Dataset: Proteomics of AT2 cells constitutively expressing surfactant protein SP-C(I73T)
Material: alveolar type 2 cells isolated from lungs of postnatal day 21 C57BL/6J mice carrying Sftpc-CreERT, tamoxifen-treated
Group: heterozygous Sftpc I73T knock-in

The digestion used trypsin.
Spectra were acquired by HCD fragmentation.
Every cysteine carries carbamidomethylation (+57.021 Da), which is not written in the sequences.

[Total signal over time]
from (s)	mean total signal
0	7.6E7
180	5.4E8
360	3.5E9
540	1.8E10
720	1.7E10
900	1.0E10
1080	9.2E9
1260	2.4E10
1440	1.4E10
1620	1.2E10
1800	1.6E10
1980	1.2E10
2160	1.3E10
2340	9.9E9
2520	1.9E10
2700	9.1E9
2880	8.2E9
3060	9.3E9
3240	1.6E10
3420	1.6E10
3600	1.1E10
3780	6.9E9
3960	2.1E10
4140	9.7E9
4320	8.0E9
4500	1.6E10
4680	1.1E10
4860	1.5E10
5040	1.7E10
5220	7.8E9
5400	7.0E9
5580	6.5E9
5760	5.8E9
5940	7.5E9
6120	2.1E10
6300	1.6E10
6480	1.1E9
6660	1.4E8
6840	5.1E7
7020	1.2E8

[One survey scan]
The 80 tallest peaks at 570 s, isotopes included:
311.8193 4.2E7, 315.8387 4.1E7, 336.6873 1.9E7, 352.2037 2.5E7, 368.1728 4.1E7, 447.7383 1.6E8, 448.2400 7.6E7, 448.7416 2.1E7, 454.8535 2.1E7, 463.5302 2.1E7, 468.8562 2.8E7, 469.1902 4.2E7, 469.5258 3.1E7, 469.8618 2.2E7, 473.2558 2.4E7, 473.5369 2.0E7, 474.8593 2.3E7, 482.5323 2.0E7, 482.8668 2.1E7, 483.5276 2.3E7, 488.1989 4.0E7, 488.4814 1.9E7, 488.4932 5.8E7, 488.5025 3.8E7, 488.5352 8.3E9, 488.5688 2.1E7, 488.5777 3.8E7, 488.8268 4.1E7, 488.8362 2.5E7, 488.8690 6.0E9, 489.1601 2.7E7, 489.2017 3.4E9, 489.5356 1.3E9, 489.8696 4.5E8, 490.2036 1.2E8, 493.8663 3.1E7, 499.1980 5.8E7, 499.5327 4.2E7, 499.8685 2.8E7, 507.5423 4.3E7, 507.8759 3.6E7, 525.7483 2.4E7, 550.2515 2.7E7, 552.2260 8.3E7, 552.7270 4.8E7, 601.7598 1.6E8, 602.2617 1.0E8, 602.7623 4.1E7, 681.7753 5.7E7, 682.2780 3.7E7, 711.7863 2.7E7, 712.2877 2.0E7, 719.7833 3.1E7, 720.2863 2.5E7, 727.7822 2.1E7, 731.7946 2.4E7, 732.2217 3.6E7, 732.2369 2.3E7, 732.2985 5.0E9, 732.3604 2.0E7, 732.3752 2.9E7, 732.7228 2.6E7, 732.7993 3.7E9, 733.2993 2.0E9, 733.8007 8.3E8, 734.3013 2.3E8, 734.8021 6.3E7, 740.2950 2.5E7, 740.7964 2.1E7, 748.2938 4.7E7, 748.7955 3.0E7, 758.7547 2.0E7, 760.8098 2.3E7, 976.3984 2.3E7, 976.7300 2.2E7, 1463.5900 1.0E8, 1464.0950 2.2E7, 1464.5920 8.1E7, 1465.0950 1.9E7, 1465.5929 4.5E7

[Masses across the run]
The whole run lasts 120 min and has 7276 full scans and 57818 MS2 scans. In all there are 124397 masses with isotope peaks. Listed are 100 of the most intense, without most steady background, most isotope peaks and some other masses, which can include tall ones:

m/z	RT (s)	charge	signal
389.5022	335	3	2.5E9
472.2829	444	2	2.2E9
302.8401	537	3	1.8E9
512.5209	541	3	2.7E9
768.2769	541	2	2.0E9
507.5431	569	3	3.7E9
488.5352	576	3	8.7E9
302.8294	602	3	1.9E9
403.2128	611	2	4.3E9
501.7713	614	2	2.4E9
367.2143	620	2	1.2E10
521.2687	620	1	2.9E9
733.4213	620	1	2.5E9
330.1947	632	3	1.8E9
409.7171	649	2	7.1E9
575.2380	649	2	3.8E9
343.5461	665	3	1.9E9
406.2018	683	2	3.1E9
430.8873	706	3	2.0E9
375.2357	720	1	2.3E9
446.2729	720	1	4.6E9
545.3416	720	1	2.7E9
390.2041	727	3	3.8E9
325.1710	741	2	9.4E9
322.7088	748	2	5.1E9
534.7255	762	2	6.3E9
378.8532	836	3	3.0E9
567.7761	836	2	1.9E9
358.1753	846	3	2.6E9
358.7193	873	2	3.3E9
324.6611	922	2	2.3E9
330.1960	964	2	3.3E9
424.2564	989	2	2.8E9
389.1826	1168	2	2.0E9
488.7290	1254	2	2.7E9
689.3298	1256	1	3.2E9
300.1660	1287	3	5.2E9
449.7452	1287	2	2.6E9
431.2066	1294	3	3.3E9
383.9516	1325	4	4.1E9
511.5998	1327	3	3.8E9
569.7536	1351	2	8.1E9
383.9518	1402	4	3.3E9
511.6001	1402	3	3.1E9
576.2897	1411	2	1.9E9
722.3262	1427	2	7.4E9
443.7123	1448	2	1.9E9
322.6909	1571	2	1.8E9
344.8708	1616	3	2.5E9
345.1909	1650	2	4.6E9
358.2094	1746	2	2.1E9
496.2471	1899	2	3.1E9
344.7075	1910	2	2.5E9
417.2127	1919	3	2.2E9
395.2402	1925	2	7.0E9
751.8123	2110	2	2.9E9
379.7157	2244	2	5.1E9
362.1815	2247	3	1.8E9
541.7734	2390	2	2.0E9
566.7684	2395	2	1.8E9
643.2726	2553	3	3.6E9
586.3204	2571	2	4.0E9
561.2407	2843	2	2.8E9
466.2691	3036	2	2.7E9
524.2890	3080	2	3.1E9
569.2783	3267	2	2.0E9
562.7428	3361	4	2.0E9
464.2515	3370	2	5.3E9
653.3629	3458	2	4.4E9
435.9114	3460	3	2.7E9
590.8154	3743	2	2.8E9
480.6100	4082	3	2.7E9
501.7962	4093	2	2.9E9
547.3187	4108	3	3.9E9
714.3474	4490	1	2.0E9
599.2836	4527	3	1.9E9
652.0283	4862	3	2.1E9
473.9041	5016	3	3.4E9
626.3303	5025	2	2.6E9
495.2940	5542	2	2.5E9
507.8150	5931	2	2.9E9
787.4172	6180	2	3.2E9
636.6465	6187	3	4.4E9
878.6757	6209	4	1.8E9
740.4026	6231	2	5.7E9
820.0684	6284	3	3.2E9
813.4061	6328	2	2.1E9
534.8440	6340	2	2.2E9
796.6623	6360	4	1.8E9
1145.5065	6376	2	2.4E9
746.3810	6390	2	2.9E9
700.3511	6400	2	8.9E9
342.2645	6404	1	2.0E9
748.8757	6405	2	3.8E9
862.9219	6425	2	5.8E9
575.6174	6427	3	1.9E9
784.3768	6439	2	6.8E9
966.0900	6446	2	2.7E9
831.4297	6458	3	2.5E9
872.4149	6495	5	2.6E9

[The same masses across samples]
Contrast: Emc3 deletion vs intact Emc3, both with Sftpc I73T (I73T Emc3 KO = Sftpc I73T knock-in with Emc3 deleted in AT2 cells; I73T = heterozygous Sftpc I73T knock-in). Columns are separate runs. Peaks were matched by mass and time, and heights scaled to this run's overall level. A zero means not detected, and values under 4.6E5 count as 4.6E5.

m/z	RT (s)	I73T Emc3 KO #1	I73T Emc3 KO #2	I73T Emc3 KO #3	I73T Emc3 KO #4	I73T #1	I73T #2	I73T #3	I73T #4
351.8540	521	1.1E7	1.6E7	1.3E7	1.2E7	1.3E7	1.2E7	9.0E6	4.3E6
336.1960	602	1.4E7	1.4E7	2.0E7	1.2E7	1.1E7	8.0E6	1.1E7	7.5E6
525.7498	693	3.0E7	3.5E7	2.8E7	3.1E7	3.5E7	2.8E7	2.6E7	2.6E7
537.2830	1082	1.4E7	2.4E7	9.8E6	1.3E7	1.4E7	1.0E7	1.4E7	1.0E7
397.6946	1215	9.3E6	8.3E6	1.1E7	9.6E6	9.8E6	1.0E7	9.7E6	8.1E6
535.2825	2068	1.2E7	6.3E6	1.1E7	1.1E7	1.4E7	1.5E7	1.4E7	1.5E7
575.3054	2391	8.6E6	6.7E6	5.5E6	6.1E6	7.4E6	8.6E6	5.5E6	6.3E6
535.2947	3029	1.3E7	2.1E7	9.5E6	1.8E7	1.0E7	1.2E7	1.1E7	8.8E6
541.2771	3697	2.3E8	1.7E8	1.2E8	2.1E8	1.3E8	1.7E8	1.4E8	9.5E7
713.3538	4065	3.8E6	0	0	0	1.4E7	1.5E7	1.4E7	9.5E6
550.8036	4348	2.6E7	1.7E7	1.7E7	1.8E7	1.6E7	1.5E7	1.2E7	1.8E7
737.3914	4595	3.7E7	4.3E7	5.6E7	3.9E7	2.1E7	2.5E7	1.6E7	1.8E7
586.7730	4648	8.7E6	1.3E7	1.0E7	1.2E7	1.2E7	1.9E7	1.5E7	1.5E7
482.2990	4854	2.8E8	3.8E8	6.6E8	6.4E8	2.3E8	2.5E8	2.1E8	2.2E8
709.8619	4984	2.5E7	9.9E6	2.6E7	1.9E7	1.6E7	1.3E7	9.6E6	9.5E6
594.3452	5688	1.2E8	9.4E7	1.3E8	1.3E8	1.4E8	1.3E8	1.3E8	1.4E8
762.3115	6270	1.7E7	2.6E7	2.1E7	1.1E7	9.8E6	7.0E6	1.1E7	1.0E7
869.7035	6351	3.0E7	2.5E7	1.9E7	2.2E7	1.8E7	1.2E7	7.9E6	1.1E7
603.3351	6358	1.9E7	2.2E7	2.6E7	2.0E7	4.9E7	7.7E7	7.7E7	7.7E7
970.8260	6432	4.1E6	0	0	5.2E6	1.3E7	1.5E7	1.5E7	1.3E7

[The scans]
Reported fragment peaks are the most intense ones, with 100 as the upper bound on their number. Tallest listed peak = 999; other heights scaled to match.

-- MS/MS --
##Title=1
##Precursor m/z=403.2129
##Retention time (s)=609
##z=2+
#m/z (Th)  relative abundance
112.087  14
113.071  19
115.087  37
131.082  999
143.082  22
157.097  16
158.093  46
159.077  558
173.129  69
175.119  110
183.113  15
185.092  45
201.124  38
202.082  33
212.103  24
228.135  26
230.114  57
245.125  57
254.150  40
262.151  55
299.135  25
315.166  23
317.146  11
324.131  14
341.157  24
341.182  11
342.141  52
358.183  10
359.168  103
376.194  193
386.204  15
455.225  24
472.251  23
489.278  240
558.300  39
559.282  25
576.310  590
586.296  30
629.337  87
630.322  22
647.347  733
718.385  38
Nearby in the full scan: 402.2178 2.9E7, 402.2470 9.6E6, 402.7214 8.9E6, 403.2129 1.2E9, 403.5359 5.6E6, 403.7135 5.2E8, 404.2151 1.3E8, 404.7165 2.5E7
Leading candidate: SAASLNSR 99%
Source protein: Serine protease 1 (PRSS1, P00760, Bos taurus), a common contaminant
Ions assigned: y1 175.119, y2 262.151, y3 376.194, y4 489.278, y5 576.310, y6 647.347, y7 718.385, b2 159.077, b3 230.114, b4 317.146, y1-NH3 158.093, y2-NH3 245.125, y3-H2O 358.183, y3-NH3 359.168, y4-NH3 472.251, y5-H2O 558.300, y5-NH3 559.282, y6-H2O 629.337, y6-NH3 630.322, b3-H2O 212.103, b4-H2O 299.135, a2 131.082, int(AA-CO) 115.087, int(AA) 143.082, int(SL-CO) 173.129, int(SL-H2O) 183.113, int(SL) 201.124, int(NS) 202.082, int(LN) 228.135, int(SLN) 315.166, int(ASLN) 386.204, immonium R-NH3 112.087

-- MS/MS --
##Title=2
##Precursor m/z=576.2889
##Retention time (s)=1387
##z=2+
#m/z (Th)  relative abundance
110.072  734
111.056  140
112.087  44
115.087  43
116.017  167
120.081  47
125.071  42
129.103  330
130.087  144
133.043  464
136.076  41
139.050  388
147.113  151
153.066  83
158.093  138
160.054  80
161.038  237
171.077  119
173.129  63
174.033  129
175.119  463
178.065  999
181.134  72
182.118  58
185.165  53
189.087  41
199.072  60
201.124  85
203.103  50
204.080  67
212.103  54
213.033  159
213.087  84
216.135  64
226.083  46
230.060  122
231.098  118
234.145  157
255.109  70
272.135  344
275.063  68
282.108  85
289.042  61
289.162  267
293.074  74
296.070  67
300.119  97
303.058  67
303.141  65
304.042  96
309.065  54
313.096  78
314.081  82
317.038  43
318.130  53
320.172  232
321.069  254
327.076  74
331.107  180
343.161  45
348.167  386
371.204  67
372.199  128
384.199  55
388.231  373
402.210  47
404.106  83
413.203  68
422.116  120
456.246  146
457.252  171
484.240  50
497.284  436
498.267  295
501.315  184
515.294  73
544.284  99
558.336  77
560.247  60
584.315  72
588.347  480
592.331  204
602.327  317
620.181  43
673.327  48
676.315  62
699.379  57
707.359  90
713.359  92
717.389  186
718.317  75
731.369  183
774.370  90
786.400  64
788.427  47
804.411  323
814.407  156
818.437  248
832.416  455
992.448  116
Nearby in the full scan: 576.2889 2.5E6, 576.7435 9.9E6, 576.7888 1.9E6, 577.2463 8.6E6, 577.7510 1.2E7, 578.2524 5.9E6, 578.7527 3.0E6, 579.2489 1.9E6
Leading candidate: [Gln->pyro-Glu]-QVHPDTGISSK 99%
Source protein: Histone H2B type 1-C/E/G (H2bc4, Q6ZWY9) (or a close relative)
Ions assigned: y1 147.113, y2 234.145, y6 592.331, y7 707.359, y8 804.411, b3 348.167, b5 560.247, b7 718.317, y1-H2O 129.103, y1-NH3 130.087, y2-H2O 216.135, y8-H2O 786.400, a3 320.172, immonium H 110.072

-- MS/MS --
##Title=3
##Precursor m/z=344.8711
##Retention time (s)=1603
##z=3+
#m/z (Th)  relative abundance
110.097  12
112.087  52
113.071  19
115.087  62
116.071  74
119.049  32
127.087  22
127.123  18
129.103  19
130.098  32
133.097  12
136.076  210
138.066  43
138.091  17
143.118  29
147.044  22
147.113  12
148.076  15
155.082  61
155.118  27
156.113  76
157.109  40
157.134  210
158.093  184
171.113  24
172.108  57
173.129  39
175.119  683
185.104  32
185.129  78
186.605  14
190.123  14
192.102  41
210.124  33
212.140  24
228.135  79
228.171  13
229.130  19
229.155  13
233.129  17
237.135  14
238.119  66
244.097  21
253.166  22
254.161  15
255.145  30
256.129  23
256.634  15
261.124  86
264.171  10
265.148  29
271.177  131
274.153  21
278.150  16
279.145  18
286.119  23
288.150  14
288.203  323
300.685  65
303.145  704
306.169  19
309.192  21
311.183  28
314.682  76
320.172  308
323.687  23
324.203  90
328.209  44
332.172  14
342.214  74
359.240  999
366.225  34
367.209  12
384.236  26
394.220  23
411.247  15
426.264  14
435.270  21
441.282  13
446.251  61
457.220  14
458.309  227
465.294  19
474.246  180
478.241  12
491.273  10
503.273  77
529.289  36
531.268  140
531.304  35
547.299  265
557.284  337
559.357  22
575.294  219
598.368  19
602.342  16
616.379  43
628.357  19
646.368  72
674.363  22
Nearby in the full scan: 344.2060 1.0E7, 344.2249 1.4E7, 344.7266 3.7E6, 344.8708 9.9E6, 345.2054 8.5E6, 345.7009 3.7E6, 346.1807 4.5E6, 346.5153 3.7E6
Leading candidate: YRPGTVALR 99%
Source protein: Histone H3.1 (H3c1, P68433) (or a close relative)
Ions assigned: y1 175.119, y2 288.203, y3 359.240, y4 458.309, y5 559.357, y6 616.379, y8++ 435.270, b2 320.172, b4 474.246, b5 575.294, b5++ 288.150, b6 674.363, y1-H2O 157.109, y1-NH3 158.093, y2-NH3 271.177, y3-NH3 342.214, y4-NH3 441.282, y6-H2O 598.368, y8-H2O++ 426.264, b2-NH3 303.145, b4-NH3 457.220, b5-H2O 557.284, b5-H2O++ 279.145, a4 446.251, a5 547.299, a6 646.368, int(PG-CO) 127.087, int(VA-CO) 143.118, int(PG) 155.082, int(AL-CO) 157.134, int(VA) 171.113, int(AL) 185.129, int(PGT-H2O) 238.119, int(RP) 254.161, int(PGT) 256.129, int(RPG) 311.183, immonium R-NH3 112.087, immonium Y 136.076

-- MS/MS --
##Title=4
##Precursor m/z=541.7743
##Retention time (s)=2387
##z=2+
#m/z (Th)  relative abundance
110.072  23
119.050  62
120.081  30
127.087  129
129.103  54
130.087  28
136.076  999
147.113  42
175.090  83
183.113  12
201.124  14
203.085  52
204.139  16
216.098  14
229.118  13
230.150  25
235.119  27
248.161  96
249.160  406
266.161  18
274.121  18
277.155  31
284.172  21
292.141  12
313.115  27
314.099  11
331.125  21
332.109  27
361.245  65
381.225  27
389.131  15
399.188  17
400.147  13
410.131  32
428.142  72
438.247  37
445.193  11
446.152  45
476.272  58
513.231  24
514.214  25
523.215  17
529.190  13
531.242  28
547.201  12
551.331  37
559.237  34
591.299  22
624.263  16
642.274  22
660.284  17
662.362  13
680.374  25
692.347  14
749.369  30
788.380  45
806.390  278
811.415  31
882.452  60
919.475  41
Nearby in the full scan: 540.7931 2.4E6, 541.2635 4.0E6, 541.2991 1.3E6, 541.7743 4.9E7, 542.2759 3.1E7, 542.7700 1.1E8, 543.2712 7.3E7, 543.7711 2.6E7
Leading candidate: YLGGTDDLTK 99%
Source protein: Carboxylesterase 1D (Ces1d, Q8VCT4)
Ions assigned: y1 147.113, y2 248.161, y3 361.245, y4 476.272, y5 591.299, y6 692.347, y7 749.369, y8 806.390, y9 919.475, b2 277.155, y1-H2O 129.103, y1-NH3 130.087, y2-H2O 230.150, y8-H2O 788.380, a2 249.160, int(DL-CO) 201.124, int(GGT) 216.098, int(DL) 229.118, int(TDD-H2O) 314.099, int(GGTD) 331.125, int(TDD) 332.109, int(GTDD) 389.131, int(TDDL) 445.193, immonium Y 136.076

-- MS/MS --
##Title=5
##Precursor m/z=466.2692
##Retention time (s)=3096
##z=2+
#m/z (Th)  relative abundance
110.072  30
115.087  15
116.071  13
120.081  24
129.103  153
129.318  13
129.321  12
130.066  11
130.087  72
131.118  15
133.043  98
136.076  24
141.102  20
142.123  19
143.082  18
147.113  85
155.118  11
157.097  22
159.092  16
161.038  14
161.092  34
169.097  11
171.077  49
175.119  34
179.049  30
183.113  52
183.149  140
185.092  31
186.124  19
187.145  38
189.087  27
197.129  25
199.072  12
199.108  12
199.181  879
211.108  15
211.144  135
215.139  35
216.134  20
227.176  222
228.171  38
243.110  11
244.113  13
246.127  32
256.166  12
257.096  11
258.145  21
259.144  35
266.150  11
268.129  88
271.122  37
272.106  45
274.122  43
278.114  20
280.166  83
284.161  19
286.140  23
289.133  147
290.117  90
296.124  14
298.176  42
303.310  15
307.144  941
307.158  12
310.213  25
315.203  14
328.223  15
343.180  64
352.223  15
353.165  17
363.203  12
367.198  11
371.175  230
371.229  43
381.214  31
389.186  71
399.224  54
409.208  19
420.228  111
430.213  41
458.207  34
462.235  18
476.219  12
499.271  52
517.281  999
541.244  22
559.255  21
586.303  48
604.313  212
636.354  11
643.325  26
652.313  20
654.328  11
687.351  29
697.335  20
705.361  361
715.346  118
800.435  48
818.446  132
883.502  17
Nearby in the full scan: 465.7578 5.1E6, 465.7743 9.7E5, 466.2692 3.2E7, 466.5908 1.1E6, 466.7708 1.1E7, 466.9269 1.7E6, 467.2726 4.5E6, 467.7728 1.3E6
Leading candidate: ILTSPLCK 99%
Source protein: Uteroglobin (Scgb1a1, Q06318)
Ions assigned: y1 147.113, y2 307.144, y3 420.228, y4 517.281, y4++ 259.144, y5 604.313, y6 705.361, y7 818.446, b2 227.176, b3 328.223, y1-H2O 129.103, y1-NH3 130.087, y2-H2O 289.133, y2-NH3 290.117, y4-H2O 499.271, y5-H2O 586.303, y6-H2O 687.351, y7-H2O 800.435, b3-H2O 310.213, a2 199.181, int(SP-CO) 157.097, int(TS-CO) 161.092, int(TS-H2O) 171.077, int(PL-CO) 183.149, int(SP) 185.092, int(LT-CO) 187.145, int(TS) 189.087, int(LT-H2O) 197.129, int(PL) 211.144, int(LT) 215.139, int(LC-CO) 246.127, int(TSP-H2O) 268.129, int(LC) 274.122, int(SPL-H2O) 280.166, int(TSP) 286.140, int(SPL) 298.176, int(PLC) 371.175, int(LTSP) 399.224, int(SPLC) 458.207, immonium C(cam) 133.043

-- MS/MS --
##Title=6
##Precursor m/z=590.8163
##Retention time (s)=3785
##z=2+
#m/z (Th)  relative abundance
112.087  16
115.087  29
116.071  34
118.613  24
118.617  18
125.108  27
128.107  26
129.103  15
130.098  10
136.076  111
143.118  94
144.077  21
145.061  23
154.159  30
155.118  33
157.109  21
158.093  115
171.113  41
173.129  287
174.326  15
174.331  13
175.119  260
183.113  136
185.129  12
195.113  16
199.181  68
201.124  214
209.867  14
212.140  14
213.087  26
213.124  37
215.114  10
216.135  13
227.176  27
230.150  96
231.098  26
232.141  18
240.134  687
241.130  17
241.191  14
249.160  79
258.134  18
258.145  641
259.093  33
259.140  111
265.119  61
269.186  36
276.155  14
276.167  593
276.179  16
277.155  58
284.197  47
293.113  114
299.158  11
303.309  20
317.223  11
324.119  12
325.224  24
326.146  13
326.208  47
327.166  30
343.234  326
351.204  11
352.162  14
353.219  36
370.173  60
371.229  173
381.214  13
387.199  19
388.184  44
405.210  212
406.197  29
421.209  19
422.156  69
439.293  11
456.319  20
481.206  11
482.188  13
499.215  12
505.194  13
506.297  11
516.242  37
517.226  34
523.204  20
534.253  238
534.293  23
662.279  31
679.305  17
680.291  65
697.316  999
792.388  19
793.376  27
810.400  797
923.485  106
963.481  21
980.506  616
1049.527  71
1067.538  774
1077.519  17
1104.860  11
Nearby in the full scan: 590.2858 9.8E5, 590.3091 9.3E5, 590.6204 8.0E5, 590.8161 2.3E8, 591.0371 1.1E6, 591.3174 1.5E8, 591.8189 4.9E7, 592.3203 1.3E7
Leading candidate: ISGLIYEETR 99%
Source protein: Histone H4 (H4c1, P62806)
Ions assigned: y1 175.119, y2 276.167, y3 405.210, y4 534.253, y5 697.316, y6 810.400, y7 923.485, y8 980.506, y9 1067.538, b2 201.124, b3 258.145, b4 371.229, y1-H2O 157.109, y1-NH3 158.093, y2-NH3 259.140, y3-H2O 387.199, y3-NH3 388.184, y4-H2O 516.242, y4-NH3 517.226, y5-H2O 679.305, y5-NH3 680.291, y6-H2O 792.388, y6-NH3 793.376, y8-NH3 963.481, y9-H2O 1049.527, b2-H2O 183.113, b3-H2O 240.134, b4-H2O 353.219, a2 173.129, a3 230.150, a4 343.234, int(GL-CO) 143.118, int(SG) 145.061, int(GL) 171.113, int(LI-CO) 199.181, int(ET-H2O) 213.087, int(LI) 227.176, int(ET) 231.098, int(IY-CO) 249.160, int(EE) 259.093, int(YE-CO) 265.119, int(IY) 277.155, int(GLI) 284.197, int(YE) 293.113, int(IYE) 406.197, int(YEE) 422.156, int(YEET) 523.204, immonium R-NH3 112.087, immonium Y 136.076

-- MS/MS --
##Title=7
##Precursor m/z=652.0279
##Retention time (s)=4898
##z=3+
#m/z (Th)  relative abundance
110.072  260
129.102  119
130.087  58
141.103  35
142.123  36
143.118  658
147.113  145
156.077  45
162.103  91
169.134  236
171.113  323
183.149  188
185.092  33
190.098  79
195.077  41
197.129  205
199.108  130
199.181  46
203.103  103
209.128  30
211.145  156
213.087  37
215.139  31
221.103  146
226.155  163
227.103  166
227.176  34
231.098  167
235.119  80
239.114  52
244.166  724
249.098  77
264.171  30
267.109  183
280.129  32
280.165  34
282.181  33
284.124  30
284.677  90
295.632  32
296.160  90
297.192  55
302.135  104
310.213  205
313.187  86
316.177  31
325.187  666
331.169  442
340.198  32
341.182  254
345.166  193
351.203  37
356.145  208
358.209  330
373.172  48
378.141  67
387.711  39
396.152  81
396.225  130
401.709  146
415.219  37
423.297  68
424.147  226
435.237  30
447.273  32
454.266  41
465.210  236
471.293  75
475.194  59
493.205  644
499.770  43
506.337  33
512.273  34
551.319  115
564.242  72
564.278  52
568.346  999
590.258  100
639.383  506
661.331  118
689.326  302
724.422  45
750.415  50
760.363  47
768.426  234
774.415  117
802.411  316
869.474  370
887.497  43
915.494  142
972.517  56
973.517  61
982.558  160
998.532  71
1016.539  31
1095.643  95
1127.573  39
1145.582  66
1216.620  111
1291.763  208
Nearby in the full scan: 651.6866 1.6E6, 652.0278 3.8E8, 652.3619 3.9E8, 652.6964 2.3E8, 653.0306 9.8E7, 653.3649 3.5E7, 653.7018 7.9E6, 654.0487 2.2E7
Leading candidate: VAPEEHPVLLTEAPLNPK 98%
Source protein: Actin, cytoplasmic 1 (Actb, P60710) (or a close relative)
Ions assigned: y1 147.113, y2 244.166, y3 358.209, y4 471.293, y5 568.346, y5++ 284.677, y6 639.383, y7 768.426, y8 869.474, y8++ 435.237, y9 982.558, y10 1095.643, y12 1291.763, b2 171.113, b7 760.363, b9 972.517, y1-H2O 129.102, y1-NH3 130.087, y2-H2O 226.155, y3-H2O 340.198, y3-NH3 341.182, y4-NH3 454.266, y5-NH3 551.319, y7-H2O 750.415, a2 143.118, int(PV-CO) 169.134, int(PL-CO) 183.149, int(PV) 197.129, int(PE-CO) 199.108, int(LL-CO) 199.181, int(TE-CO) 203.103, int(PL) 211.145, int(TE-H2O) 213.087, int(LT) 215.139, int(PE) 227.103, int(LL) 227.176, int(TE) 231.098, int(HP) 235.119, int(EH-CO) 239.114, int(EH-H2O) 249.098, int(EH) 267.109, int(APL) 282.181, int(TEA-H2O) 284.124, int(TEA) 302.135, int(PVL) 310.213, int(PLN) 325.187, int(PEE) 356.145, int(EEH-H2O) 378.141, int(EEH) 396.152, int(APLN) 396.225, int(LTEA) 415.219, int(PVLL) 423.297, int(HPVL) 447.273, int(PEEH) 493.205, int(PEEHP) 590.258, int(PEEHPV) 689.326, immonium H 110.072, b9 13C 973.517

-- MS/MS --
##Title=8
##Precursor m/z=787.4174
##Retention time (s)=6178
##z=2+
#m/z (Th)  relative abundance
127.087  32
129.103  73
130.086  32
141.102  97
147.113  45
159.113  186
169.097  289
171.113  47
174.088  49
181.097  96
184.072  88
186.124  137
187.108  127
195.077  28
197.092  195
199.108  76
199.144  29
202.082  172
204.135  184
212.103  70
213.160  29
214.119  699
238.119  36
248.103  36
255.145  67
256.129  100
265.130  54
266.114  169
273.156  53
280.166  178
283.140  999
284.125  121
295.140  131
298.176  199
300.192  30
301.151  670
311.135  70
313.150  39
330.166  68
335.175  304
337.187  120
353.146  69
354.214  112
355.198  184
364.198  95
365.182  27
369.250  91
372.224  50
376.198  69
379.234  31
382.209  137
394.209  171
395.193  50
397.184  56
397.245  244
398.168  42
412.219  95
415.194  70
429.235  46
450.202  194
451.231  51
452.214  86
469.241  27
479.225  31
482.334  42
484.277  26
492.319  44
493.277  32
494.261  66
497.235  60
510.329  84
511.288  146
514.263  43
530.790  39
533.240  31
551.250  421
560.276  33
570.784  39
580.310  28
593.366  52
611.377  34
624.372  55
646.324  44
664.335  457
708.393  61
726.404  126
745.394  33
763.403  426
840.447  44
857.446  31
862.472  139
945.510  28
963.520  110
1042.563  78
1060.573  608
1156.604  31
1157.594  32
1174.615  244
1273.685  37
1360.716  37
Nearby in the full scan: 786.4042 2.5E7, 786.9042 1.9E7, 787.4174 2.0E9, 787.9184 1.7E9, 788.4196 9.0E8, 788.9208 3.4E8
Leading candidate: VNSVNPTVVLTDMGK 99%
Source protein: Carbonyl reductase [NADPH] 2 (Cbr2, P08074)
Ions assigned: y1 147.113, y2 204.135, y3 335.175, y4 450.202, y5 551.250, y6 664.335, y7 763.403, y7++ 382.209, y8 862.472, y9 963.520, y10 1060.573, y10++ 530.790, y11 1174.615, y12 1273.685, y13 1360.716, b2 214.119, b3 301.151, b5 514.263, y1-H2O 129.103, y1-NH3 130.086, y2-NH3 187.108, y5-H2O 533.240, y6-H2O 646.324, y7-H2O 745.394, y9-H2O 945.510, y10-H2O 1042.563, y11-H2O 1156.604, y11-NH3 1157.594, b2-NH3 197.092, b3-H2O 283.140, b3-NH3 284.125, b5-NH3 497.235, a2 186.124, a3 273.156, int(PT-CO) 171.113, int(NS-CO) 174.088, int(PT-H2O) 181.097, int(NS-H2O) 184.072, int(PT) 199.108, int(VV) 199.144, int(NS) 202.082, int(NP) 212.103, int(VL) 213.160, int(PTV-H2O) 280.166, int(NPT-H2O) 295.140, int(PTV) 298.176, int(TVV) 300.192, int(NPT) 313.150, int(LTD) 330.166, int(PTVV) 397.245, int(VNPT) 412.219, int(NSVN) 415.194, int(VLTD) 429.235, int(PTVVL) 510.329, int(PTVVLT) 611.377

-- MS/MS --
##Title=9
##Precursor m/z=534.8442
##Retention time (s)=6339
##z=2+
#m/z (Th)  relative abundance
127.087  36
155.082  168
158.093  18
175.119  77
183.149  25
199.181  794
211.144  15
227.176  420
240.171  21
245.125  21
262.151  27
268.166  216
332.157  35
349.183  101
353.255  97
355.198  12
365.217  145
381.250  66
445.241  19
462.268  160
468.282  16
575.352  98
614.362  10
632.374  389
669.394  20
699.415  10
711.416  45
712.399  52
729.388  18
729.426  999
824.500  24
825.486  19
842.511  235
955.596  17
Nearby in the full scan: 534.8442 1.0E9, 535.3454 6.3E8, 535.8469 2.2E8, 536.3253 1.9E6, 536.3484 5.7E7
Leading candidate: LILPGLISSR 99%
Source protein: Methanethiol oxidase (Selenbp1, P17563) (or a close relative)
Ions assigned: y1 175.119, y2 262.151, y3 349.183, y4 462.268, y5 575.352, y6 632.374, y7 729.426, y7++ 365.217, y8 842.511, y9 955.596, b2 227.176, y1-NH3 158.093, y2-NH3 245.125, y3-NH3 332.157, y4-NH3 445.241, y6-H2O 614.362, y7-H2O 711.416, y7-NH3 712.399, y8-H2O 824.500, y8-NH3 825.486, a2 199.181, int(PG-CO) 127.087, int(PG) 155.082, int(LP-CO) 183.149, int(LP) 211.144, int(LPG) 268.166, int(ILPG) 381.250, int(PGLIS) 468.282

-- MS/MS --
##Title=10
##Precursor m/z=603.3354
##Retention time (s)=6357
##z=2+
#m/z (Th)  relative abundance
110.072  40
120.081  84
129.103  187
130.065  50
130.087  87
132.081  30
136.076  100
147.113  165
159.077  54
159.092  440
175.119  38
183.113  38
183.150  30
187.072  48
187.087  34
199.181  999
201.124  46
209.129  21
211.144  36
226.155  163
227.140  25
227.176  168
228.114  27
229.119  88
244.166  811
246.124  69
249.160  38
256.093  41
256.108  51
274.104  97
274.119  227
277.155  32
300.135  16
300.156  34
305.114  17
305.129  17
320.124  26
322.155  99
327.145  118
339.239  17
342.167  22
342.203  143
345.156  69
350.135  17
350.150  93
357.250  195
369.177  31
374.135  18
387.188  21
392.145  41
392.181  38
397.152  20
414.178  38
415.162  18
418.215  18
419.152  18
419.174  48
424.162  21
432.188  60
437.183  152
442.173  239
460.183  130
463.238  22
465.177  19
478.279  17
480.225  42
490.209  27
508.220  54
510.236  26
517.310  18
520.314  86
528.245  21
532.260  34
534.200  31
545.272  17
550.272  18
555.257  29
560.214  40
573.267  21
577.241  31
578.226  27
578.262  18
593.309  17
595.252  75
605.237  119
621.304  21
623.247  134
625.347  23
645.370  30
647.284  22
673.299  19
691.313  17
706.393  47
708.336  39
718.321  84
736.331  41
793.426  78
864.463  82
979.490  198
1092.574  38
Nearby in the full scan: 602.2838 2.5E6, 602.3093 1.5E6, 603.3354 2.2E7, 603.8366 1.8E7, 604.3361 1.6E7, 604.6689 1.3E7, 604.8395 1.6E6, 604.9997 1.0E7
Leading candidate: LLDASWYLPK 99%
Source protein: 3-mercaptopyruvate sulfurtransferase (Mpst, Q99J99)
Ions assigned: y1 147.113, y2 244.166, y3 357.250, y4 520.314, y5 706.393, y6 793.426, y7 864.463, y8 979.490, y9 1092.574, b2 227.176, b3 342.203, y1-H2O 129.103, y1-NH3 130.087, y2-H2O 226.155, y2-NH3 227.140, y3-H2O 339.239, a2 199.181, int(AS) 159.077, int(LP-CO) 183.150, int(DA) 187.072, int(LD-CO) 201.124, int(LP) 211.144, int(LD) 229.119, int(SW-CO) 246.124, int(YL-CO) 249.160, int(DAS-H2O) 256.093, int(SW-H2O) 256.108, int(DAS) 274.104, int(SW) 274.119, int(YL) 277.155, int(LDA) 300.156, int(WY-CO) 322.155, int(ASW-H2O) 327.145, int(ASW) 345.156, int(WY) 350.150, int(LDAS) 387.188, int(SWY-H2O) 419.174, int(SWY) 437.183, int(DASW) 460.183, int(WYL) 463.238, int(ASWY) 508.220, immonium Y 136.076, immonium W 159.092

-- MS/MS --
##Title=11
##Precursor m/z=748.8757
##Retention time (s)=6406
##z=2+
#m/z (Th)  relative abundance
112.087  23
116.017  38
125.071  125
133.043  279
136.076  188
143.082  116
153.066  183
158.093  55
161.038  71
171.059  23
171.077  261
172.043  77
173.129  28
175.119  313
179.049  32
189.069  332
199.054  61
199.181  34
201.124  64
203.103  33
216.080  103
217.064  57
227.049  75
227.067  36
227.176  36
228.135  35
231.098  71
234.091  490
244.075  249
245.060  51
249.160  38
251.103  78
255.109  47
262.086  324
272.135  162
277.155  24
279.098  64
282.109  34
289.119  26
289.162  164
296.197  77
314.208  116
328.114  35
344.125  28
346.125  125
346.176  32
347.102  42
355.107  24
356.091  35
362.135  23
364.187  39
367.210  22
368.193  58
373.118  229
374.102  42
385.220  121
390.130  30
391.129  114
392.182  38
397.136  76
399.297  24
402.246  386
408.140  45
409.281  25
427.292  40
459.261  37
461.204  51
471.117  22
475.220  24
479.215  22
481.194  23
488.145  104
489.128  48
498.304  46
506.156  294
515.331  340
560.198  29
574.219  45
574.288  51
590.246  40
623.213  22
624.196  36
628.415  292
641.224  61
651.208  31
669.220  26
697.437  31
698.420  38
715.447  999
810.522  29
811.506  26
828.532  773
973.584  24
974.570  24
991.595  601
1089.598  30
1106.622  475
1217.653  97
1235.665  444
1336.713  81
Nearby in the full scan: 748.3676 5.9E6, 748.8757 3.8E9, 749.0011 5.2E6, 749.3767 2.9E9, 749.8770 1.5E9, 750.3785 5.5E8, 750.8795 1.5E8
Leading candidate: CTEDYLSLILNR 99%
Source protein: Albumin (ALB, P02769, Bos taurus), a common contaminant
Ions assigned: y1 175.119, y2 289.162, y3 402.246, y4 515.331, y5 628.415, y6 715.447, y7 828.532, y8 991.595, y9 1106.622, y10 1235.665, y11 1336.713, b2 262.086, b3 391.129, b4 506.156, b5 669.220, y1-NH3 158.093, y2-NH3 272.135, y3-NH3 385.220, y4-NH3 498.304, y6-H2O 697.437, y6-NH3 698.420, y7-H2O 810.522, y7-NH3 811.506, y8-H2O 973.584, y8-NH3 974.570, y9-NH3 1089.598, y10-H2O 1217.653, b2-H2O 244.075, b3-H2O 373.118, b4-H2O 488.145, b5-H2O 651.208, a1 133.043, a2 234.091, a5 641.224, int(LS-CO) 173.129, int(LI-CO) 199.181, int(LS) 201.124, int(TE-CO) 203.103, int(LI) 227.176, int(LN) 228.135, int(TE) 231.098, int(YL-CO) 249.160, int(DY-CO) 251.103, int(YL) 277.155, int(DY) 279.098, int(LSL-H2O) 296.197, int(LSL) 314.208, int(TED-H2O) 328.114, int(TED) 346.125, int(YLS-H2O) 346.176, int(YLS) 364.187, int(EDY-H2O) 390.130, int(DYL) 392.182, int(EDY) 408.140, int(LSLI) 427.292, int(DYLS) 479.215, immonium R-NH3 112.087, immonium Y 136.076

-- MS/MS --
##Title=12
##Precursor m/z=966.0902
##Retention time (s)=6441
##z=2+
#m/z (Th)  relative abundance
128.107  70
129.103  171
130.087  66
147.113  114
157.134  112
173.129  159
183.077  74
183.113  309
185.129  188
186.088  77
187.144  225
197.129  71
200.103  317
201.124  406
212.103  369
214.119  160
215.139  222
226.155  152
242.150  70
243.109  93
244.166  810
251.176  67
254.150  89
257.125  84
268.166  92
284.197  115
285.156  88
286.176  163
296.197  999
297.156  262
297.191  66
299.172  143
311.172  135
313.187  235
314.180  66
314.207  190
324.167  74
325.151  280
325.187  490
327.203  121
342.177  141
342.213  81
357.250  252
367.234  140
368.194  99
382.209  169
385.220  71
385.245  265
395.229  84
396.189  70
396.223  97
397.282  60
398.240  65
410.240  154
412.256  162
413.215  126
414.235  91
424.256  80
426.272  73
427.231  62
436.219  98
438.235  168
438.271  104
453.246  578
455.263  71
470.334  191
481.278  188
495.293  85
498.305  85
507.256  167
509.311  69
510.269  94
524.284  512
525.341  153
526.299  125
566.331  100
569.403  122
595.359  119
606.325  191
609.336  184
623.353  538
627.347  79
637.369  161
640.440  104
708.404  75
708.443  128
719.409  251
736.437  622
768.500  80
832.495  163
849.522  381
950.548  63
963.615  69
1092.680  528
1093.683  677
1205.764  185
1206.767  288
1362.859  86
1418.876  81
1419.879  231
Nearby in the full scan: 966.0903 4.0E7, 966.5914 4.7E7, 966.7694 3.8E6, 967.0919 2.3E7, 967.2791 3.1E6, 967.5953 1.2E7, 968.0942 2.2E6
Leading candidate: VTIAQGGVLPNIQAVLLPK 99%
Source protein: Histone H2A.J (H2aj, Q8R1M2) (or a close relative)
Ions assigned: y1 147.113, y2 244.166, y3 357.250, y4 470.334, y5 569.403, y6 640.440, y7 768.500, y10 1092.680, y11 1205.764, y14 1418.876, b2 201.124, b3 314.207, b4 385.245, b7 627.347, y1-H2O 129.103, y1-NH3 130.087, y2-H2O 226.155, b2-H2O 183.113, b3-H2O 296.197, b4-H2O 367.234, b5-H2O 495.293, b7-H2O 609.336, b8-H2O 708.404, a2 173.129, int(GGV) 214.119, int(QGG) 243.109, int(AQG) 257.125, int(TIA-H2O) 268.166, int(AVL) 284.197, int(TIA) 286.176, int(QAV) 299.172, int(IAQ) 313.187, int(LPN) 325.187, int(GGVL) 327.203, int(QGGV) 342.177, int(AVLL) 397.282, int(IQAV) 412.256, int(TIAQ) 414.235, int(VLPN) 424.256, int(NIQA) 427.231, int(LPNI) 438.271, int(PNIQ) 453.246, int(PNIQA) 524.284, int(PNIQAV) 623.353, y10 13C 1093.683

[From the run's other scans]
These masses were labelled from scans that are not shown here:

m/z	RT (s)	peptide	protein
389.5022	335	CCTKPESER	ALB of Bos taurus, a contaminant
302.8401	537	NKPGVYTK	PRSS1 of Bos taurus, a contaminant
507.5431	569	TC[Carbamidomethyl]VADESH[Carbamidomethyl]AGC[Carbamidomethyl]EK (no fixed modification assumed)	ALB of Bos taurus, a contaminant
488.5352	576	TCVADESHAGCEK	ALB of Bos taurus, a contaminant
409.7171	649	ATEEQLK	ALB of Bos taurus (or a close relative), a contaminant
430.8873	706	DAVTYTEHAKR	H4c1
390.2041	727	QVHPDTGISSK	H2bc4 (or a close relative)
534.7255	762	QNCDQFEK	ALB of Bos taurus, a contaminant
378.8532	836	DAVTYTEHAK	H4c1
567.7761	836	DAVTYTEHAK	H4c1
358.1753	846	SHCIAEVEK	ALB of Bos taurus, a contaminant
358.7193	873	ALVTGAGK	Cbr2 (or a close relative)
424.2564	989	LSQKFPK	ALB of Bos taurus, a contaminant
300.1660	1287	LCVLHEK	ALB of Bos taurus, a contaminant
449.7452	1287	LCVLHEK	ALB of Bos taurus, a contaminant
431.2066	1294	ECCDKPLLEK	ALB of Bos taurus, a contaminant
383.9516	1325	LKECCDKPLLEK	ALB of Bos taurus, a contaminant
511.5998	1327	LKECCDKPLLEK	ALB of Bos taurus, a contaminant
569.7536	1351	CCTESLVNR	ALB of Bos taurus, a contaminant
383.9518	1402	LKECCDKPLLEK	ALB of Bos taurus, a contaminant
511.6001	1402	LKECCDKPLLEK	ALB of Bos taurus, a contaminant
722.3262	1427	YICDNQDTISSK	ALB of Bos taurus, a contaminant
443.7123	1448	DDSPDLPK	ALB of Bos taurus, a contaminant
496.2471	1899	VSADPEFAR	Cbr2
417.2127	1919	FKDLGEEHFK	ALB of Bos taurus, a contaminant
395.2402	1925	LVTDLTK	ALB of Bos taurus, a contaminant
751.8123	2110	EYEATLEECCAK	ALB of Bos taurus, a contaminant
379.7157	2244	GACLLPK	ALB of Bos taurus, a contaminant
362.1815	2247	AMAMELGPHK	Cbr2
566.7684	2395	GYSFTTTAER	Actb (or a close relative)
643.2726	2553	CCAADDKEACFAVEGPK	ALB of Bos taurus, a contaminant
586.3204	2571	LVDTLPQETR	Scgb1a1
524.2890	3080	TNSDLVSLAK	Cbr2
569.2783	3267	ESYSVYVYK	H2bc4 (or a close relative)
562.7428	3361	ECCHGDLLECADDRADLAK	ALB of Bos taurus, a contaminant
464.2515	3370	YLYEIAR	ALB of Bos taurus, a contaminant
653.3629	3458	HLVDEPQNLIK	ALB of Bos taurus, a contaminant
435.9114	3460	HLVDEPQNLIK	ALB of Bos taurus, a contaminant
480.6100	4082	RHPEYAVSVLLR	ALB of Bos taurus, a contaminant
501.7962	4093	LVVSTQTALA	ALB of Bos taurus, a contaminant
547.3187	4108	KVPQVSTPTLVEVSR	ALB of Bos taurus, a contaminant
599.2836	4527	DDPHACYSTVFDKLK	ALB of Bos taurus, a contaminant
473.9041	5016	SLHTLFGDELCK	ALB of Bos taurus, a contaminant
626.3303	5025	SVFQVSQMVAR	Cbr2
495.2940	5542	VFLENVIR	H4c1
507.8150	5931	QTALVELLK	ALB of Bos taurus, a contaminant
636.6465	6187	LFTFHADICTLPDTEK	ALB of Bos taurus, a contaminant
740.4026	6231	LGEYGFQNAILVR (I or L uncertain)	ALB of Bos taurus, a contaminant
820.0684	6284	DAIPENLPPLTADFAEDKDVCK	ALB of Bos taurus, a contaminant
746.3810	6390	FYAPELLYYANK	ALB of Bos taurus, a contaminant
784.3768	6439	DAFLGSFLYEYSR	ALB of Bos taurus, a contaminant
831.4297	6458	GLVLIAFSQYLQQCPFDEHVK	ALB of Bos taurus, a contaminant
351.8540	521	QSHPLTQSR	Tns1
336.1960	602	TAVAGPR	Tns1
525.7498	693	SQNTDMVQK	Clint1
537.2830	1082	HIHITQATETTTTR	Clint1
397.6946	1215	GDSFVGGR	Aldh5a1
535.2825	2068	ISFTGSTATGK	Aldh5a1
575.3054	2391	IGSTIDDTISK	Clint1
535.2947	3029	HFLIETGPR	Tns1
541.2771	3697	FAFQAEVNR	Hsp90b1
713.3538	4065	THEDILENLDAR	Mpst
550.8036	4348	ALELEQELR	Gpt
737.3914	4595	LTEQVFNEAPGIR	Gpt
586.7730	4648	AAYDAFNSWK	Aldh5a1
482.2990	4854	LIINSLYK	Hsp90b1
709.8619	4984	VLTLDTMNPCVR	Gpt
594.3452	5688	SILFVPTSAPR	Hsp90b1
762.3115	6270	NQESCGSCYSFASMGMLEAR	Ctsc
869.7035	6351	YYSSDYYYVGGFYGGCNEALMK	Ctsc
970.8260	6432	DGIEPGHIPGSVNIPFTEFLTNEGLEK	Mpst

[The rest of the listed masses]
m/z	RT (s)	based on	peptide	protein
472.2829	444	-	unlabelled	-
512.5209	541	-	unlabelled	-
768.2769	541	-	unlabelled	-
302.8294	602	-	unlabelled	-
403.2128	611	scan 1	SAASLNSR	PRSS1 of Bos taurus, a contaminant
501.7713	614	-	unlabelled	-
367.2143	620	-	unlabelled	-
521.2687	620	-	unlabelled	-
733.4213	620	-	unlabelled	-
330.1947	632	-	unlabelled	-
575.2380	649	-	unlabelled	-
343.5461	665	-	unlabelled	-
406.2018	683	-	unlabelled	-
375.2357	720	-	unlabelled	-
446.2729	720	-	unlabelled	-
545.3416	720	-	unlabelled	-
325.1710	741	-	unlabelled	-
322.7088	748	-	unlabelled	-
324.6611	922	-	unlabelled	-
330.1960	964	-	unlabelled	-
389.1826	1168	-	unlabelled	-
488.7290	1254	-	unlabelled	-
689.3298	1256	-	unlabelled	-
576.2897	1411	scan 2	[Gln->pyro-Glu]-QVHPDTGISSK	H2bc4 (or a close relative)
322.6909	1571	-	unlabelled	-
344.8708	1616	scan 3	YRPGTVALR	H3c1 (or a close relative)
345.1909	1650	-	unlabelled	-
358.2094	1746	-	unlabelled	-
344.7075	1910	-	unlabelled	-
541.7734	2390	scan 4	YLGGTDDLTK	Ces1d
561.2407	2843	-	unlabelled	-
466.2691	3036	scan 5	ILTSPLCK	Scgb1a1
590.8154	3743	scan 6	ISGLIYEETR	H4c1
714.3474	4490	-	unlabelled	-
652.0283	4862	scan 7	VAPEEHPVLLTEAPLNPK	Actb (or a close relative)
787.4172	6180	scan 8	VNSVNPTVVLTDMGK	Cbr2
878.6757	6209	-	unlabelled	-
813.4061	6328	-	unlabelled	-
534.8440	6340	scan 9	LILPGLISSR	Selenbp1 (or a close relative)
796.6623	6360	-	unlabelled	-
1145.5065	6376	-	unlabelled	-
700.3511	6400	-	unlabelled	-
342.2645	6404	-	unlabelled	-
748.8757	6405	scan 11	CTEDYLSLILNR	ALB of Bos taurus, a contaminant
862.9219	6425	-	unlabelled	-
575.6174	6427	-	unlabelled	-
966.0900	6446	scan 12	VTIAQGGVLPNIQAVLLPK	H2aj (or a close relative)
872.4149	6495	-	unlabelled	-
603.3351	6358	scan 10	LLDASWYLPK	Mpst

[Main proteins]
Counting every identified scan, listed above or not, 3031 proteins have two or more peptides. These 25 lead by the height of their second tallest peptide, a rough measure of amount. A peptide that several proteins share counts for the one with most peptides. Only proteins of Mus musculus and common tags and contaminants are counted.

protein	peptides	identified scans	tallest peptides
Albumin (ALB, P02769, Bos taurus), a common contaminant	246	1875	8.7E9 8.1E9 7.4E9
Histone H2B type 1-C/E/G (H2bc4, Q6ZWY9) (or a close relative)	20	115	5.7E9 3.8E9 2.9E9
Carbonyl reductase [NADPH] 2 (Cbr2, P08074)	50	224	3.3E9 3.2E9 3.1E9
Histone H4 (H4c1, P62806)	27	111	3.0E9 3.0E9 2.8E9
Histone H2A.J (H2aj, Q8R1M2) (or a close relative)	18	63	3.0E9 2.7E9 9.4E8
Uteroglobin (Scgb1a1, Q06318)	7	19	4.0E9 2.7E9 2.4E8
Histone H3.1 (H3c1, P68433)	15	50	2.5E9 2.2E9 2.0E9
Actin, cytoplasmic 1 (Actb, P60710)	60	159	2.3E9 2.1E9 1.9E9
Serine protease 1 (PRSS1, P00760, Bos taurus), a common contaminant	20	51	4.3E9 1.8E9 1.6E9
Histone H1.2 (H1-2, P15864)	27	52	1.1E9 1.0E9 5.8E8
Histone H1.0 (H1-0, P10922)	8	15	1.3E9 9.9E8 1.1E8
SEC14-like 3 (S. cerevisiae) (Sec14l3, Q5SQ27)	33	63	1.1E9 9.5E8 5.3E8
Methanethiol oxidase (Selenbp1, P17563)	47	108	2.2E9 9.4E8 7.3E8
Aldehyde dehydrogenase 1A1 (Aldh1a1, P24549)	45	86	1.1E9 8.8E8 7.1E8
Carboxylesterase 1D (Ces1d, Q8VCT4)	38	65	2.0E9 6.6E8 5.4E8
ADP/ATP translocase 2 (Slc25a5, P51881)	29	46	1.2E9 6.6E8 6.0E8
Peroxiredoxin-6 (Prdx6, O08709)	32	51	8.1E8 5.7E8 4.7E8
Elongation factor 1-alpha 1 (Eef1a1, P10126)	32	65	9.9E8 5.6E8 4.8E8
Superoxide dismutase [Cu-Zn] (Sod1, P08228)	15	24	5.7E8 5.2E8 3.0E8
Peptidyl-prolyl cis-trans isomerase A (Ppia, P17742)	14	36	9.7E8 5.1E8 4.3E8
Tubulin alpha-1A chain (Tuba1a, P68369) (or a close relative)	28	49	6.5E8 5.0E8 4.5E8
Annexin A2 (Anxa2, P07356)	31	38	1.6E9 5.0E8 2.3E8
Tubulin beta-4B chain (Tubb4b, P68372)	32	67	5.6E8 4.9E8 4.5E8
14-3-3 protein zeta/delta (Ywhaz, P63101)	15	21	5.9E8 4.9E8 4.6E8
ATP synthase F(1) complex catalytic subunit beta, mitochondrial (Atp5f1b, P56480)	33	59	8.7E8 4.8E8 3.4E8

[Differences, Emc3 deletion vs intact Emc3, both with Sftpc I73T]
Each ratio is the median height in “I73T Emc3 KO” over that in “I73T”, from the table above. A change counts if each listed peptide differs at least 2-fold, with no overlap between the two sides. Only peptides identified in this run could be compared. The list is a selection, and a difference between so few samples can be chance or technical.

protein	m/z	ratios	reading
Dipeptidyl peptidase 1 (Ctsc, P97821)	869.7035, 762.3115	2.04, 1.9	no clear change
Alanine aminotransferase 1 (Gpt, Q8QZR5)	737.3914, 550.8036, 709.8619	2.1, 1.1, 1.9	no clear change
Tensin-1 (Tns1, E9Q0S6)	351.8540, 336.1960, 535.2947	1.2, 1.47, 1.48	no clear change
Endoplasmin (Hsp90b1, P08113)	482.2990, 594.3452, 541.2771	2.3, 0.93, 1.4	no clear change
Clathrin interactor 1 (Clint1, Q99KN9)	525.7498, 537.2830, 575.3054	1.1, 1.1, 0.93	no clear change
Succinate-semialdehyde dehydrogenase, mitochondrial (Aldh5a1, Q8BWF0)	535.2825, 586.7730, 397.6946	0.76, 0.73, 0.97	no clear change
3-mercaptopyruvate sulfurtransferase (Mpst, Q99J99)	603.3351, 713.3538, 970.8260	0.27, under 0.033, 0.16	lower in I73T Emc3 KO